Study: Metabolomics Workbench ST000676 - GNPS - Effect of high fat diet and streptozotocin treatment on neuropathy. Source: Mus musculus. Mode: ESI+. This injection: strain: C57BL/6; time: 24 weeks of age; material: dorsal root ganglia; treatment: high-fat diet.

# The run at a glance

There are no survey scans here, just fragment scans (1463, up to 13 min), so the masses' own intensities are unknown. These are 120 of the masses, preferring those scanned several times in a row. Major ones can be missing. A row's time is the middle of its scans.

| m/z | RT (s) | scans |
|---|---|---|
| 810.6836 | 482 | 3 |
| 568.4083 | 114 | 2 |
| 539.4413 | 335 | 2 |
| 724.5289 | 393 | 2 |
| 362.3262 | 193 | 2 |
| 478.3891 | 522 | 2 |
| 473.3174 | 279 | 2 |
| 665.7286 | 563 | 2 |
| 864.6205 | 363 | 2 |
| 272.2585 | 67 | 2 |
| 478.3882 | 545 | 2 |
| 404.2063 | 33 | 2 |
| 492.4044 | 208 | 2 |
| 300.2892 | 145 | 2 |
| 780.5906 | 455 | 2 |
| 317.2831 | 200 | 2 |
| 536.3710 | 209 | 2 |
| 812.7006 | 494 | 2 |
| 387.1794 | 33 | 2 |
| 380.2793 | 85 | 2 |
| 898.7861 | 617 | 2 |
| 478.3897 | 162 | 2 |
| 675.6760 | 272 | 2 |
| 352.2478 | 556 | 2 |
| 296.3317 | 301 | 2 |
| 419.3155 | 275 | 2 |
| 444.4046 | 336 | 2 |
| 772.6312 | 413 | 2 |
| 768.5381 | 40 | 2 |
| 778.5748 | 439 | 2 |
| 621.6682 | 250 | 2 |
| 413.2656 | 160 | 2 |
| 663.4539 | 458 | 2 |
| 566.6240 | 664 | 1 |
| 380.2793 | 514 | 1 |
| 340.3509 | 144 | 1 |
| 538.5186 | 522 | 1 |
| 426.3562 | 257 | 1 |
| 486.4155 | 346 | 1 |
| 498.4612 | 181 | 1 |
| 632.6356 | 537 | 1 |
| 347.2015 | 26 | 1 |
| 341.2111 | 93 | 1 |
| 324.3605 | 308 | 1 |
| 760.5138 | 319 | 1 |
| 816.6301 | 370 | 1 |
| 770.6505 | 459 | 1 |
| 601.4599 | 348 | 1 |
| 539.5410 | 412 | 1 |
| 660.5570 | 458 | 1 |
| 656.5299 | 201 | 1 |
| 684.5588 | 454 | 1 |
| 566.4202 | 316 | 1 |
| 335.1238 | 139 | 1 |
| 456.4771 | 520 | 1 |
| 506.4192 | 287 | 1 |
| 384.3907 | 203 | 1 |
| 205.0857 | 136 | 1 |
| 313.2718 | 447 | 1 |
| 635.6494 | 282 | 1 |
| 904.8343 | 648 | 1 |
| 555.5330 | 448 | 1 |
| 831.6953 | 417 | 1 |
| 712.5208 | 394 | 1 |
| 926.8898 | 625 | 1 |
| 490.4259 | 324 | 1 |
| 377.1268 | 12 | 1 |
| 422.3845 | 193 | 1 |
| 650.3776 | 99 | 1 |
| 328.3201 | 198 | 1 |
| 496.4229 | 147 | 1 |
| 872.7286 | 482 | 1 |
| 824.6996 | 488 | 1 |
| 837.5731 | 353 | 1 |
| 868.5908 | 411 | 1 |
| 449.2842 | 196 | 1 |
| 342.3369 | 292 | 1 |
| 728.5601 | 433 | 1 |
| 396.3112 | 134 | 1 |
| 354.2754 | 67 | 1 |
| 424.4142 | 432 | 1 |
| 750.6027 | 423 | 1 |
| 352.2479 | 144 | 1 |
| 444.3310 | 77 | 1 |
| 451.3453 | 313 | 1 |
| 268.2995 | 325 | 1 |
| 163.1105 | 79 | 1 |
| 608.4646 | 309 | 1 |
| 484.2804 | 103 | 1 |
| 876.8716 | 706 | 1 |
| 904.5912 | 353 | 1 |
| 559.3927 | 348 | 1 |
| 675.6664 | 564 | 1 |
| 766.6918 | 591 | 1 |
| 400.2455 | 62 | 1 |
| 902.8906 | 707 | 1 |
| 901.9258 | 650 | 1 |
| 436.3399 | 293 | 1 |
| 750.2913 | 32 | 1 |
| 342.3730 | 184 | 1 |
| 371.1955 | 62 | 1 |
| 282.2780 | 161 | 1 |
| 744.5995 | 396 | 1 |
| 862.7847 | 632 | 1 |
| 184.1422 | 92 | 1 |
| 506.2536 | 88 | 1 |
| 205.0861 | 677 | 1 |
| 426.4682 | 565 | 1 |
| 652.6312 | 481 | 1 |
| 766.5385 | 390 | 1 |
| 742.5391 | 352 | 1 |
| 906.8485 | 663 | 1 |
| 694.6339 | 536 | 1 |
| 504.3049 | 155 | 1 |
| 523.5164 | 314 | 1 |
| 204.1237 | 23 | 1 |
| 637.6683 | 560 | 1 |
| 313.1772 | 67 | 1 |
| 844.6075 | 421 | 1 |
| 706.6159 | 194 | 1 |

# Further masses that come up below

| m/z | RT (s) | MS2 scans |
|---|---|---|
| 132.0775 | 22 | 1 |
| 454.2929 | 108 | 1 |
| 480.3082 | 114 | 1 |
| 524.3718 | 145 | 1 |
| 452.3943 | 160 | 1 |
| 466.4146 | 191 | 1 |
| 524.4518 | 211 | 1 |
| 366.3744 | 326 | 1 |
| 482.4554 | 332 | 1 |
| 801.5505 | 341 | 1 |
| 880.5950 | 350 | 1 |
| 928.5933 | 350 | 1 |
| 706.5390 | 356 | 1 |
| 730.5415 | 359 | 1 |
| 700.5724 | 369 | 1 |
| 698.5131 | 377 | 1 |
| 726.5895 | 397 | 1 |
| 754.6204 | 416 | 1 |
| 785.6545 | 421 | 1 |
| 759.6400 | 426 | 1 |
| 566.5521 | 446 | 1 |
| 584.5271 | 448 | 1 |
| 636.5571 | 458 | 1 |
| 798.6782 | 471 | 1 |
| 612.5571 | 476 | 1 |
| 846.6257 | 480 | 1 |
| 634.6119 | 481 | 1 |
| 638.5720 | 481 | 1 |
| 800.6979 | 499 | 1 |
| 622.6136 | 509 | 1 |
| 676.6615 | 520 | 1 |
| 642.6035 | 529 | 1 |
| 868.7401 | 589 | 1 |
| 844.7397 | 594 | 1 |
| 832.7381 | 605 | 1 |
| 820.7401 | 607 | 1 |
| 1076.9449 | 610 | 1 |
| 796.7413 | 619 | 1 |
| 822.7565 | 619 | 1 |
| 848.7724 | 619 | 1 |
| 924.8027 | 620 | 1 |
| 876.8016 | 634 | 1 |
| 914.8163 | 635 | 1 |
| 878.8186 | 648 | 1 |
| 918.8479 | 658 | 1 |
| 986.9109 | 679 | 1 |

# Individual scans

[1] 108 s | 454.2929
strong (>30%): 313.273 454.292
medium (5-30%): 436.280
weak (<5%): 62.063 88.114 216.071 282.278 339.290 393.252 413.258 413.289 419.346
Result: Peaks explained: 436.280 C21H43NO6P+, 313.273 C19H37O3+, 282.278 C18H36NO+. LPE 16:0, C21H44NO7P, [M+H]+; lysophosphatidylethanolamine by its class-specific fragments. Branching and the place of the chain on the backbone are not determined.

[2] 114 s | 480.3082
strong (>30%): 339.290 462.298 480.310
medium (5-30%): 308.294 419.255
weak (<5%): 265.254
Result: Assigned ions: 462.298 C23H45NO6P+, 339.290 C21H39O3+. Fragments are those of a lysophosphatidylethanolamine. Mass fits LPE 18:1, C23H46NO7P, as [M+H]+. Double-bond position and branching are not determined.

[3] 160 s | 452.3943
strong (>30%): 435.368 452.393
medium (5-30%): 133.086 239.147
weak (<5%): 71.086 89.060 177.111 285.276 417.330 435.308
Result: Losses from the precursor: NH3 to 435.368. Fragments: 435.368 C24H51O6+, 239.147 C10H23O6+. [M+NH4]+ of C24H50O6; a weak lead is CCCCCCCCCCCCCCOCCOCCOCCOCCOCCO or something close to it. (p = 0.64)

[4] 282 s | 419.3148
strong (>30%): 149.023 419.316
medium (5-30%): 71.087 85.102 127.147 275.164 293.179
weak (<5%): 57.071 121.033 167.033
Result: Fragments: 275.164 C17H23O3+, 149.023 C8H5O3+. Likely Diisononyl phthalate, CC(C)CCCCCCOC(=O)c1ccccc1C(=O)OCCCCCCC(C)C or a close isomer (C26H42O4, [M+H]+). (p = 0.76)

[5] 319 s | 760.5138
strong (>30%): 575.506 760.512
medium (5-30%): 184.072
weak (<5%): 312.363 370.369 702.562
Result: Lipid: PS 34:2 (C40H74NO10P, [M+H]+). Sum composition; the individual chains are not resolved.

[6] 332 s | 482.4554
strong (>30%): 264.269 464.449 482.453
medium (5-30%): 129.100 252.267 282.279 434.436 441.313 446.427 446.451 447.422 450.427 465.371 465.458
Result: Fragments: 464.449 C30H58NO2+, 282.279 C18H36NO+, 264.269 C18H34N+, 252.267 C17H34N+. The fragments point to ceramide: Cer 18:1;O2/12:0, C30H59NO3, [M+H]+.

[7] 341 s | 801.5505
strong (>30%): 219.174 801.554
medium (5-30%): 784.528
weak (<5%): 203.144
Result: Peaks explained: 784.528 C48H70N3O6+, 219.174 C15H23O+. Tentatively Irganox 3114, CC(C)(C)c1cc(Cn2c(=O)n(Cc3cc(C(C)(C)C)c(O)c(C(C)(C)C)c3)c(=O)n(Cc3cc(C(C)(C)C)c(O)c(C(C)(C)C)c3)c2=O)cc(C(C)(C)C)c1O (C48H69N3O6, [M+NH4]+). (p = 0.65).
Structure candidates for C48H69N3O6 [M+NH4]+, most likely first:
Irganox 3114, CC(C)(C)c1cc(Cn2c(=O)n(Cc3cc(C(C)(C)C)c(O)c(C(C)(C)C)c3)c(=O)n(Cc3cc(C(C)(C)C)c(O)c(C(C)(C)C)c3)c2=O)cc(C(C)(C)C)c1O, p=65%
none of these, p=35%

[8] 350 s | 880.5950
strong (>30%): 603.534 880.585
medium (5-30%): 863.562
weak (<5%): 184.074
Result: Fragments: 863.562 C45H84O13P+, 603.534 C39H71O4+. Fragments are those of a phosphatidylinositol. Mass fits PI 36:2, C45H83O13P, as [M+NH4]+. Only the total of carbons and double bonds is known.

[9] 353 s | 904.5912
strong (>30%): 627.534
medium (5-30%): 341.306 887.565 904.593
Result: Fragments: 887.565 C47H84O13P+, 627.534 C41H71O4+. phosphatidylinositol; PI 38:4; C47H83O13P; [M+NH4]+. Only the total of carbons and double bonds is known.

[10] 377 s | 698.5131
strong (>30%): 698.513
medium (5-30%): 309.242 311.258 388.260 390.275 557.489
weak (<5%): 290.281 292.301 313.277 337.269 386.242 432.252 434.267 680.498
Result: Assigned product ions: 557.489 C37H65O3+, 311.258 C19H35O3+, 309.242 C19H33O3+. A weak lead: PE O-34:4, C39H72NO7P, [M+H]+. (p = 0.51)

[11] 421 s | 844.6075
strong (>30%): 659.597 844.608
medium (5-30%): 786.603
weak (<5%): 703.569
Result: Fragments: 786.603 C44H85NO8P+, 659.597 C43H79O4+. phosphatidylserine; PS 40:2; C46H86NO10P; [M+H]+.

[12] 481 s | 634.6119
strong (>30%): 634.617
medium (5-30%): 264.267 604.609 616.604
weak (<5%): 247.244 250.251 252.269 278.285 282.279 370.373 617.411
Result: Fragment formulas: 616.604 C41H78NO2+, 282.279 C18H36NO+, 264.267 C18H34N+, 252.269 C17H34N+, 250.251 C17H32N+. Cer 18:1;O2/23:1, C41H79NO3, [M+H]+; ceramide by its class-specific fragments. Double-bond positions are not determined.

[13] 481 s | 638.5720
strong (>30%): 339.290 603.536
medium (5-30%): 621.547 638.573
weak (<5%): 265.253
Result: Assigned ions: 603.536 C39H71O4+, 339.290 C21H39O3+. diacylglycerol; DG 18:1_18:1; C39H72O5; [M+NH4]+. Double-bond positions are not determined.

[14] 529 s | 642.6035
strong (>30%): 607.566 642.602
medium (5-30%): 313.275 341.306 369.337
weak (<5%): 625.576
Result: Fragment formulas: 607.566 C39H75O4+, 341.306 C21H41O3+. DG 36:0, C39H76O5, [M+NH4]+; diacylglycerol by its class-specific fragments. Only the total of carbons and double bonds is known.

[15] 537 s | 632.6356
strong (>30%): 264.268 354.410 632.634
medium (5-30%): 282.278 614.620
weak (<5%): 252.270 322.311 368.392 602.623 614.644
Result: Assigned ions: 354.410 C24H52N+, 264.268 C18H34N+. [M+H-H2O]+ of Cer 18:1;O2/24:0, C42H83NO3 (rule-based lipid annotation).

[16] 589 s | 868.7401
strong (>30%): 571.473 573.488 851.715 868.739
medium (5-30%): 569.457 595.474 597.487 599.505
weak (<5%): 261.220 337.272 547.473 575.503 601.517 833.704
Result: Peaks explained: 573.488 C37H65O4+, 571.473 C37H63O4+. [M+NH4]+ of TG 52:6, C55H94O6 (rule-based lipid annotation).

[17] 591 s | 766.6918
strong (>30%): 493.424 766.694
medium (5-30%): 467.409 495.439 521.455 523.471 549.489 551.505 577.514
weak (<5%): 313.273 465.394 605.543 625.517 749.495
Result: Assigned product ions: 551.505 C35H67O4+, 523.471 C33H63O4+, 521.455 C33H61O4+, 495.439 C31H59O4+, 493.424 C31H57O4+, 467.409 C29H55O4+. Lipid: TG 44:1 (C47H88O6, [M+NH4]+).

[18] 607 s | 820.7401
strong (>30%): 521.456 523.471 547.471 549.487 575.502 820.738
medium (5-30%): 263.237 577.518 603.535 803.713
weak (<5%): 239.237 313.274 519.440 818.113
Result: Fragments: 575.502 C37H67O4+, 547.471 C35H63O4+. Lipid: TG 48:2 (C51H94O6, [M+NH4]+). Only the total of carbons and double bonds is known.

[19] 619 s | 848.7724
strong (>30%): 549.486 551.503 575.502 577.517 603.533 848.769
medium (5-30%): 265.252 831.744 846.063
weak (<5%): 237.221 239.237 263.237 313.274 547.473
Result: Peaks explained: 831.744 C53H99O6+, 603.533 C39H71O4+, 577.517 C37H69O4+, 575.502 C37H67O4+, 551.503 C35H67O4+, 549.486 C35H65O4+. Level 3: TG 50:2 | C53H98O6 | [M+NH4]+. Only the total of carbons and double bonds is known.

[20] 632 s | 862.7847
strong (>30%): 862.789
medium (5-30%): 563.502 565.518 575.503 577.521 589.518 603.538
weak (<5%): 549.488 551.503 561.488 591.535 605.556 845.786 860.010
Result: Peaks explained: 589.518 C38H69O4+, 563.502 C36H67O4+. Lipid: TG 51:2 (C54H100O6, [M+NH4]+).

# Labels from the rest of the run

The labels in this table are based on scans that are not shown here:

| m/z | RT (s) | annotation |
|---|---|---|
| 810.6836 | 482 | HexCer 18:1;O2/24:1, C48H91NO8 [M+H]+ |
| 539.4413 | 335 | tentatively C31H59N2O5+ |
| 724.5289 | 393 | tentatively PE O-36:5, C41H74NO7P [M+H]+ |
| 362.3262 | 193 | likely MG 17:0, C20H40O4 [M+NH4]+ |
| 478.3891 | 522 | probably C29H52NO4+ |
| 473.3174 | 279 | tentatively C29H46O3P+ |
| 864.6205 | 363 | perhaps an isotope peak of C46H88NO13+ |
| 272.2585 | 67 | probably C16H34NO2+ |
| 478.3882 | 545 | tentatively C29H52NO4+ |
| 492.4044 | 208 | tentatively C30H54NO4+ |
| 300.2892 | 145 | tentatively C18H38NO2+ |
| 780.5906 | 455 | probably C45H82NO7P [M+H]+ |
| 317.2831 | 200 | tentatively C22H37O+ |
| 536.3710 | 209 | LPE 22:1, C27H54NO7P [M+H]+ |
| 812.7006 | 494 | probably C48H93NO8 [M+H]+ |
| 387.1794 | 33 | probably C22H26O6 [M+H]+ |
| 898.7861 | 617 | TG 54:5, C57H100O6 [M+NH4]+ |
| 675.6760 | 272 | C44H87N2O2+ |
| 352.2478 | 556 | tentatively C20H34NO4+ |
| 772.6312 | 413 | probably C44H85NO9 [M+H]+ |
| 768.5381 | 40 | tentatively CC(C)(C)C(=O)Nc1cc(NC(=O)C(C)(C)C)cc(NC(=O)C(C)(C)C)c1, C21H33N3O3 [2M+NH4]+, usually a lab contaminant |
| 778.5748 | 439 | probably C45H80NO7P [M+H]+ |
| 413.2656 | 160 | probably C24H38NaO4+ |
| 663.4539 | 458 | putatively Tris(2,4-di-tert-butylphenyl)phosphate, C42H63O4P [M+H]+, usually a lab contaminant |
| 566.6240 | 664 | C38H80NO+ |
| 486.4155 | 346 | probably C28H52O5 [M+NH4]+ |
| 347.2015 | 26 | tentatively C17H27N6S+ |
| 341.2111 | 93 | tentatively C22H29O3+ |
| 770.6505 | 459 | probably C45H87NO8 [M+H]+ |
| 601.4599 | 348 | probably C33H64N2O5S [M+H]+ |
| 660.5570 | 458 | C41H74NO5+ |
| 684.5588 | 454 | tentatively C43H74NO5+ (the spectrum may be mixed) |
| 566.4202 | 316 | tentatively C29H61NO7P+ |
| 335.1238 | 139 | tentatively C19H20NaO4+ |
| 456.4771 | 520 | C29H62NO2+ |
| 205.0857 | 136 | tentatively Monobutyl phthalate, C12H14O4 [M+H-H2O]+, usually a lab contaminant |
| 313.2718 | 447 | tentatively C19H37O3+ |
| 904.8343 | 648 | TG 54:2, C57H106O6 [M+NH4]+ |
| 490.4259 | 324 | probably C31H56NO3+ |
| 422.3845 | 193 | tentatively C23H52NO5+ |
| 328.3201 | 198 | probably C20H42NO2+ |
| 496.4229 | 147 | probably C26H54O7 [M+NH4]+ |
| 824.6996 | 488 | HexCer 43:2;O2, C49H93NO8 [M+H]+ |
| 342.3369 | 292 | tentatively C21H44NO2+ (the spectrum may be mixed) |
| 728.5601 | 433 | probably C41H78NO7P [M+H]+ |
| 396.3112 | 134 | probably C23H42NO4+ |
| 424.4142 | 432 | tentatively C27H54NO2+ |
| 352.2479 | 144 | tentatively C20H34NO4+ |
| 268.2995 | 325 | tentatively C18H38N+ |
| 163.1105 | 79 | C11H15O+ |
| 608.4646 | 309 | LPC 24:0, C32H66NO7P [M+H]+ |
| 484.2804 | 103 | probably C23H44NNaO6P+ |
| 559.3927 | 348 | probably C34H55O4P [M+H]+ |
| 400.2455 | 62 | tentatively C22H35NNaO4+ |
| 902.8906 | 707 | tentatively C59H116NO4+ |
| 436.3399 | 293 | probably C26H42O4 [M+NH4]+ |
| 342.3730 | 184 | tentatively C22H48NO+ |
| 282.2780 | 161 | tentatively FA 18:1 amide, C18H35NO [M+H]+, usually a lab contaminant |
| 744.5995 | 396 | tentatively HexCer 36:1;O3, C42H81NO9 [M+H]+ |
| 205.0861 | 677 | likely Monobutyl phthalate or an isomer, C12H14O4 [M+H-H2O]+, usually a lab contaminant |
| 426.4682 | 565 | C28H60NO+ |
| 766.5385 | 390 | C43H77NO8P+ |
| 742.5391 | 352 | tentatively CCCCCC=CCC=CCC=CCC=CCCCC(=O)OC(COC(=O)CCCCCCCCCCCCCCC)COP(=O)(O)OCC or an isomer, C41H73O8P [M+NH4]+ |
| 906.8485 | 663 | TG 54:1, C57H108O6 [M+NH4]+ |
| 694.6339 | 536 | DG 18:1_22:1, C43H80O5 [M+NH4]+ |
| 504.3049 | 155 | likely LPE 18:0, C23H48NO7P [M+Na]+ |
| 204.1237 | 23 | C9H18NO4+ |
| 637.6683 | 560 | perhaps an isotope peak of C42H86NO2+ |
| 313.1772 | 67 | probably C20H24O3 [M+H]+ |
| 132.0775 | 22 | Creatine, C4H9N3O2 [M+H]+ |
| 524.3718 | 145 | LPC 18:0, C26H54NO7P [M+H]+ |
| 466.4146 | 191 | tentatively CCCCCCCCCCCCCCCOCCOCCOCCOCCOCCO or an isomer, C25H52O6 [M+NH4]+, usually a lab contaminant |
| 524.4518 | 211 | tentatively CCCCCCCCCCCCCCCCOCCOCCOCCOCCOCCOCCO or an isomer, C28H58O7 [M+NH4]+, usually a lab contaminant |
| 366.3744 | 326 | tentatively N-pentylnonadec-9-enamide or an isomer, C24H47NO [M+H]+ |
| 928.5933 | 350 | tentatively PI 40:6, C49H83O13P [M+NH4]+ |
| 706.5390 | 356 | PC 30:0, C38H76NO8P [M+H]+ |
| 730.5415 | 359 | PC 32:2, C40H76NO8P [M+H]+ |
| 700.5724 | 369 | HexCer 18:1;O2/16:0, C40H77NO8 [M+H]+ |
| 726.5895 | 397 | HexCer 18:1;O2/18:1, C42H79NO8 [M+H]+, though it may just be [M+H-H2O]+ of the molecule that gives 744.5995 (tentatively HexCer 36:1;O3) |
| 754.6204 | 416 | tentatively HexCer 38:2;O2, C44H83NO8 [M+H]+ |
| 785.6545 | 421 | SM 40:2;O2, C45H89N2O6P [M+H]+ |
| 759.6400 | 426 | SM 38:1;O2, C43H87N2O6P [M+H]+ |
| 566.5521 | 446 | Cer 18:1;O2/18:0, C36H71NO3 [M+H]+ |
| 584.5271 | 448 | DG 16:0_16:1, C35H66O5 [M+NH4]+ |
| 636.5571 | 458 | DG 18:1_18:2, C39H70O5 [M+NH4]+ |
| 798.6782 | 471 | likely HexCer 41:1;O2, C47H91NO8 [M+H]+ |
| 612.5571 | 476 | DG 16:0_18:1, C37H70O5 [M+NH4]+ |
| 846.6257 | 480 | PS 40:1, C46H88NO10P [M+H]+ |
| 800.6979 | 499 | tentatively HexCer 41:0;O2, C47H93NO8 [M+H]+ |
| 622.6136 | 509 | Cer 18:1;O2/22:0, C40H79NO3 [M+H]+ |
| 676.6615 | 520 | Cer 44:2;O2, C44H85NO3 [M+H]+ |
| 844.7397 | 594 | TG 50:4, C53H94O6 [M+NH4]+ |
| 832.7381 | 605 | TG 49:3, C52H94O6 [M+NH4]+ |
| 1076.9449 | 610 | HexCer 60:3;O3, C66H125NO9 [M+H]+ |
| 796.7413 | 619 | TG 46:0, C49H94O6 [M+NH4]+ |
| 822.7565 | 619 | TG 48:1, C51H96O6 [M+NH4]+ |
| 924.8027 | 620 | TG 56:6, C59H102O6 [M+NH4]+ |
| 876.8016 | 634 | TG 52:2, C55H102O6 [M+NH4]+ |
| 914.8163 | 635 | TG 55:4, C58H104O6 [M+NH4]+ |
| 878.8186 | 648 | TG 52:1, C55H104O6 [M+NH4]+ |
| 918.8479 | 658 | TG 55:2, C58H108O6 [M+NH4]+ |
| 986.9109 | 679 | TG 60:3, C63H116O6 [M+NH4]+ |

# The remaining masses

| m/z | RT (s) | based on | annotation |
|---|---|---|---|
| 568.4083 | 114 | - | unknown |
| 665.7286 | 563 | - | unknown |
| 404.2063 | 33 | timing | probably [M+NH4]+ of the molecule that gives 387.1794 (C22H26O6) |
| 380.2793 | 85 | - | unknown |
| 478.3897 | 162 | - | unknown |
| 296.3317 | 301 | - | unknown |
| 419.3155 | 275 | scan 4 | likely Diisononyl phthalate or an isomer, C26H42O4 [M+H]+, usually a lab contaminant |
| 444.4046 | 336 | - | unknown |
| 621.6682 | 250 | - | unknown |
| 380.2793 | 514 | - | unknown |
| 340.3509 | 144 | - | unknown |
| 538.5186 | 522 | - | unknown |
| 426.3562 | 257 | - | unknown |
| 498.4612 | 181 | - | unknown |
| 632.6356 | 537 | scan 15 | Cer 18:1;O2/24:0, C42H83NO3 [M+H-H2O]+ |
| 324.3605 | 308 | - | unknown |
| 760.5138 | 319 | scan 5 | PS 34:2, C40H74NO10P [M+H]+ |
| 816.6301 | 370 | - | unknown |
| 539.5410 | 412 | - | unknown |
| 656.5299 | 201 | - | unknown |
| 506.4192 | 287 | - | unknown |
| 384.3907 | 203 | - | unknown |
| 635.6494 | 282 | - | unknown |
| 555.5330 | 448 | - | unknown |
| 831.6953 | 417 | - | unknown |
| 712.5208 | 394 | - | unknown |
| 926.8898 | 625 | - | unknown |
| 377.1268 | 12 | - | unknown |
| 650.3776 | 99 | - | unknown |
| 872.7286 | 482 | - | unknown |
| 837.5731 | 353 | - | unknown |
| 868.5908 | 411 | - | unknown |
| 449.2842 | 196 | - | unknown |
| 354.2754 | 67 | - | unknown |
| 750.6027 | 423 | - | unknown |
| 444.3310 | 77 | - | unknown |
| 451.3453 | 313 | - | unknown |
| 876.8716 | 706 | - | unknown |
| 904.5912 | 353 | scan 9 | PI 38:4, C47H83O13P [M+NH4]+ |
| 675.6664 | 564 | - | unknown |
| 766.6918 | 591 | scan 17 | TG 44:1, C47H88O6 [M+NH4]+ |
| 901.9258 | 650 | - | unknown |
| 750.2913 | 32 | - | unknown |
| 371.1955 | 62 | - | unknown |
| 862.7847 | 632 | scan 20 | TG 51:2, C54H100O6 [M+NH4]+ |
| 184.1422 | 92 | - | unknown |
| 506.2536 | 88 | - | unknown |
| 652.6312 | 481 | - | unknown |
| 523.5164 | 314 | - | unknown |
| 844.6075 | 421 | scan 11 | PS 40:2, C46H86NO10P [M+H]+ |
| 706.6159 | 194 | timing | probably [2M+NH4]+ of the molecule that gives 362.3262 (likely MG 17:0) |
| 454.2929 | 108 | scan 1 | LPE 16:0, C21H44NO7P [M+H]+ |
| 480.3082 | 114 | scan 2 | LPE 18:1, C23H46NO7P [M+H]+ |
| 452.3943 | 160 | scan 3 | tentatively CCCCCCCCCCCCCCOCCOCCOCCOCCOCCO or an isomer, C24H50O6 [M+NH4]+, usually a lab contaminant |
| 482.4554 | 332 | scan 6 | Cer 18:1;O2/12:0, C30H59NO3 [M+H]+ |
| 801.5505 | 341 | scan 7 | tentatively Irganox 3114, C48H69N3O6 [M+NH4]+, usually a lab contaminant |
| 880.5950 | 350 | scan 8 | PI 36:2, C45H83O13P [M+NH4]+ |
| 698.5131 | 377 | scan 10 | tentatively PE O-34:4, C39H72NO7P [M+H]+ |
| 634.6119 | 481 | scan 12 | Cer 18:1;O2/23:1, C41H79NO3 [M+H]+ |
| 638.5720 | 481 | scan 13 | DG 18:1_18:1, C39H72O5 [M+NH4]+ |
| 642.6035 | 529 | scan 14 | DG 36:0, C39H76O5 [M+NH4]+ |
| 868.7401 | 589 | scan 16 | TG 52:6, C55H94O6 [M+NH4]+ |
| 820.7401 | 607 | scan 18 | TG 48:2, C51H94O6 [M+NH4]+ |
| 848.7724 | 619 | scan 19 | TG 50:2, C53H98O6 [M+NH4]+ |

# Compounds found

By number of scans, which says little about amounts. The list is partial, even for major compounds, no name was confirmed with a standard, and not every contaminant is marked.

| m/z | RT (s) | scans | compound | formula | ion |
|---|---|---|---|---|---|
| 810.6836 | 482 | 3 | HexCer 18:1;O2/24:1 | C48H91NO8 | [M+H]+ |
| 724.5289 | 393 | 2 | tentatively PE O-36:5 | C41H74NO7P | [M+H]+ |
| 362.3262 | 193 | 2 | likely MG 17:0 | C20H40O4 | [M+NH4]+ |
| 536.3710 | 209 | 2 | LPE 22:1 | C27H54NO7P | [M+H]+ |
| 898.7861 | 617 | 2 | TG 54:5 | C57H100O6 | [M+NH4]+ |
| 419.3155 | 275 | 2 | likely Diisononyl phthalate or an isomer, usually a lab contaminant | C26H42O4 | [M+H]+ |
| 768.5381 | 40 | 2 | tentatively CC(C)(C)C(=O)Nc1cc(NC(=O)C(C)(C)C)cc(NC(=O)C(C)(C)C)c1, usually a lab contaminant | C21H33N3O3 | [2M+NH4]+ |
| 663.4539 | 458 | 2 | putatively Tris(2,4-di-tert-butylphenyl)phosphate, usually a lab contaminant | C42H63O4P | [M+H]+ |
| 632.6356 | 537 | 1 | Cer 18:1;O2/24:0 | C42H83NO3 | [M+H-H2O]+ |
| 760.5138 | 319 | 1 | PS 34:2 | C40H74NO10P | [M+H]+ |
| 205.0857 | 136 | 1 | tentatively Monobutyl phthalate, usually a lab contaminant | C12H14O4 | [M+H-H2O]+ |
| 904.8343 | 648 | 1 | TG 54:2 | C57H106O6 | [M+NH4]+ |
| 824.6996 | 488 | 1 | HexCer 43:2;O2 | C49H93NO8 | [M+H]+ |
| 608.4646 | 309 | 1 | LPC 24:0 | C32H66NO7P | [M+H]+ |
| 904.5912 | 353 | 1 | PI 38:4 | C47H83O13P | [M+NH4]+ |
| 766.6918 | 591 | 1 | TG 44:1 | C47H88O6 | [M+NH4]+ |
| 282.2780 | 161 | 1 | tentatively FA 18:1 amide, usually a lab contaminant | C18H35NO | [M+H]+ |
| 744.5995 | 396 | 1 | tentatively HexCer 36:1;O3 | C42H81NO9 | [M+H]+ |
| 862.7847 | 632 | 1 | TG 51:2 | C54H100O6 | [M+NH4]+ |
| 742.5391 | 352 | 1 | tentatively CCCCCC=CCC=CCC=CCC=CCCCC(=O)OC(COC(=O)CCCCCCCCCCCCCCC)COP(=O)(O)OCC or an isomer | C41H73O8P | [M+NH4]+ |
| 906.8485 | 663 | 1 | TG 54:1 | C57H108O6 | [M+NH4]+ |
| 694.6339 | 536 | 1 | DG 18:1_22:1 | C43H80O5 | [M+NH4]+ |
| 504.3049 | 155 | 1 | likely LPE 18:0 | C23H48NO7P | [M+Na]+ |
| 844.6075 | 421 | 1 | PS 40:2 | C46H86NO10P | [M+H]+ |
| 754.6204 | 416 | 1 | tentatively HexCer 38:2;O2 | C44H83NO8 | [M+H]+ |
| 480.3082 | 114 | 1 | LPE 18:1 | C23H46NO7P | [M+H]+ |
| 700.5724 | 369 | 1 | HexCer 18:1;O2/16:0 | C40H77NO8 | [M+H]+ |
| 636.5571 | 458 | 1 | DG 18:1_18:2 | C39H70O5 | [M+NH4]+ |
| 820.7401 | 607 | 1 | TG 48:2 | C51H94O6 | [M+NH4]+ |
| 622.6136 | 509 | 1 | Cer 18:1;O2/22:0 | C40H79NO3 | [M+H]+ |
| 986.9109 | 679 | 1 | TG 60:3 | C63H116O6 | [M+NH4]+ |
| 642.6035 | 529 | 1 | DG 36:0 | C39H76O5 | [M+NH4]+ |
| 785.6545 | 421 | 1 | SM 40:2;O2 | C45H89N2O6P | [M+H]+ |
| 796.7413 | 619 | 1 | TG 46:0 | C49H94O6 | [M+NH4]+ |
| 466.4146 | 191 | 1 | tentatively CCCCCCCCCCCCCCCOCCOCCOCCOCCOCCO or an isomer, usually a lab contaminant | C25H52O6 | [M+NH4]+ |
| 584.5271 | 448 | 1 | DG 16:0_16:1 | C35H66O5 | [M+NH4]+ |
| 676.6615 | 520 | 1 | Cer 44:2;O2 | C44H85NO3 | [M+H]+ |
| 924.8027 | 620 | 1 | TG 56:6 | C59H102O6 | [M+NH4]+ |
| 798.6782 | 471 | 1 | likely HexCer 41:1;O2 | C47H91NO8 | [M+H]+ |
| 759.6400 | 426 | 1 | SM 38:1;O2 | C43H87N2O6P | [M+H]+ |
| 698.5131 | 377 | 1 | tentatively PE O-34:4 | C39H72NO7P | [M+H]+ |
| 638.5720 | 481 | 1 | DG 18:1_18:1 | C39H72O5 | [M+NH4]+ |
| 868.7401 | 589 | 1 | TG 52:6 | C55H94O6 | [M+NH4]+ |
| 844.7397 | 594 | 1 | TG 50:4 | C53H94O6 | [M+NH4]+ |
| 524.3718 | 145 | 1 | LPC 18:0 | C26H54NO7P | [M+H]+ |
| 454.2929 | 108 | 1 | LPE 16:0 | C21H44NO7P | [M+H]+ |
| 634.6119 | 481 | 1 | Cer 18:1;O2/23:1 | C41H79NO3 | [M+H]+ |
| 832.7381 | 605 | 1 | TG 49:3 | C52H94O6 | [M+NH4]+ |
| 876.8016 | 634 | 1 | TG 52:2 | C55H102O6 | [M+NH4]+ |
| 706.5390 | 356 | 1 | PC 30:0 | C38H76NO8P | [M+H]+ |
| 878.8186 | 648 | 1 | TG 52:1 | C55H104O6 | [M+NH4]+ |
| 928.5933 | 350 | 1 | tentatively PI 40:6 | C49H83O13P | [M+NH4]+ |
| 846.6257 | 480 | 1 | PS 40:1 | C46H88NO10P | [M+H]+ |
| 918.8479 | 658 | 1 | TG 55:2 | C58H108O6 | [M+NH4]+ |
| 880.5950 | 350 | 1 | PI 36:2 | C45H83O13P | [M+NH4]+ |
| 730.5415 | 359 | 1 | PC 32:2 | C40H76NO8P | [M+H]+ |
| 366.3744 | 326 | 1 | tentatively N-pentylnonadec-9-enamide or an isomer | C24H47NO | [M+H]+ |
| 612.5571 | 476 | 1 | DG 16:0_18:1 | C37H70O5 | [M+NH4]+ |
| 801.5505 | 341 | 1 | tentatively Irganox 3114, usually a lab contaminant | C48H69N3O6 | [M+NH4]+ |
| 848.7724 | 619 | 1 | TG 50:2 | C53H98O6 | [M+NH4]+ |
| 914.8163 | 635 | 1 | TG 55:4 | C58H104O6 | [M+NH4]+ |
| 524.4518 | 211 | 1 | tentatively CCCCCCCCCCCCCCCCOCCOCCOCCOCCOCCOCCO or an isomer, usually a lab contaminant | C28H58O7 | [M+NH4]+ |
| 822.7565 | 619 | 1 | TG 48:1 | C51H96O6 | [M+NH4]+ |
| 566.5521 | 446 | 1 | Cer 18:1;O2/18:0 | C36H71NO3 | [M+H]+ |
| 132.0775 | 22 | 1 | Creatine | C4H9N3O2 | [M+H]+ |
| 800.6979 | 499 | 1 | tentatively HexCer 41:0;O2 | C47H93NO8 | [M+H]+ |
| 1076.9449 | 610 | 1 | HexCer 60:3;O3 | C66H125NO9 | [M+H]+ |
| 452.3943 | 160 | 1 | tentatively CCCCCCCCCCCCCCOCCOCCOCCOCCOCCO or an isomer, usually a lab contaminant | C24H50O6 | [M+NH4]+ |
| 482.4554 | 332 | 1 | Cer 18:1;O2/12:0 | C30H59NO3 | [M+H]+ |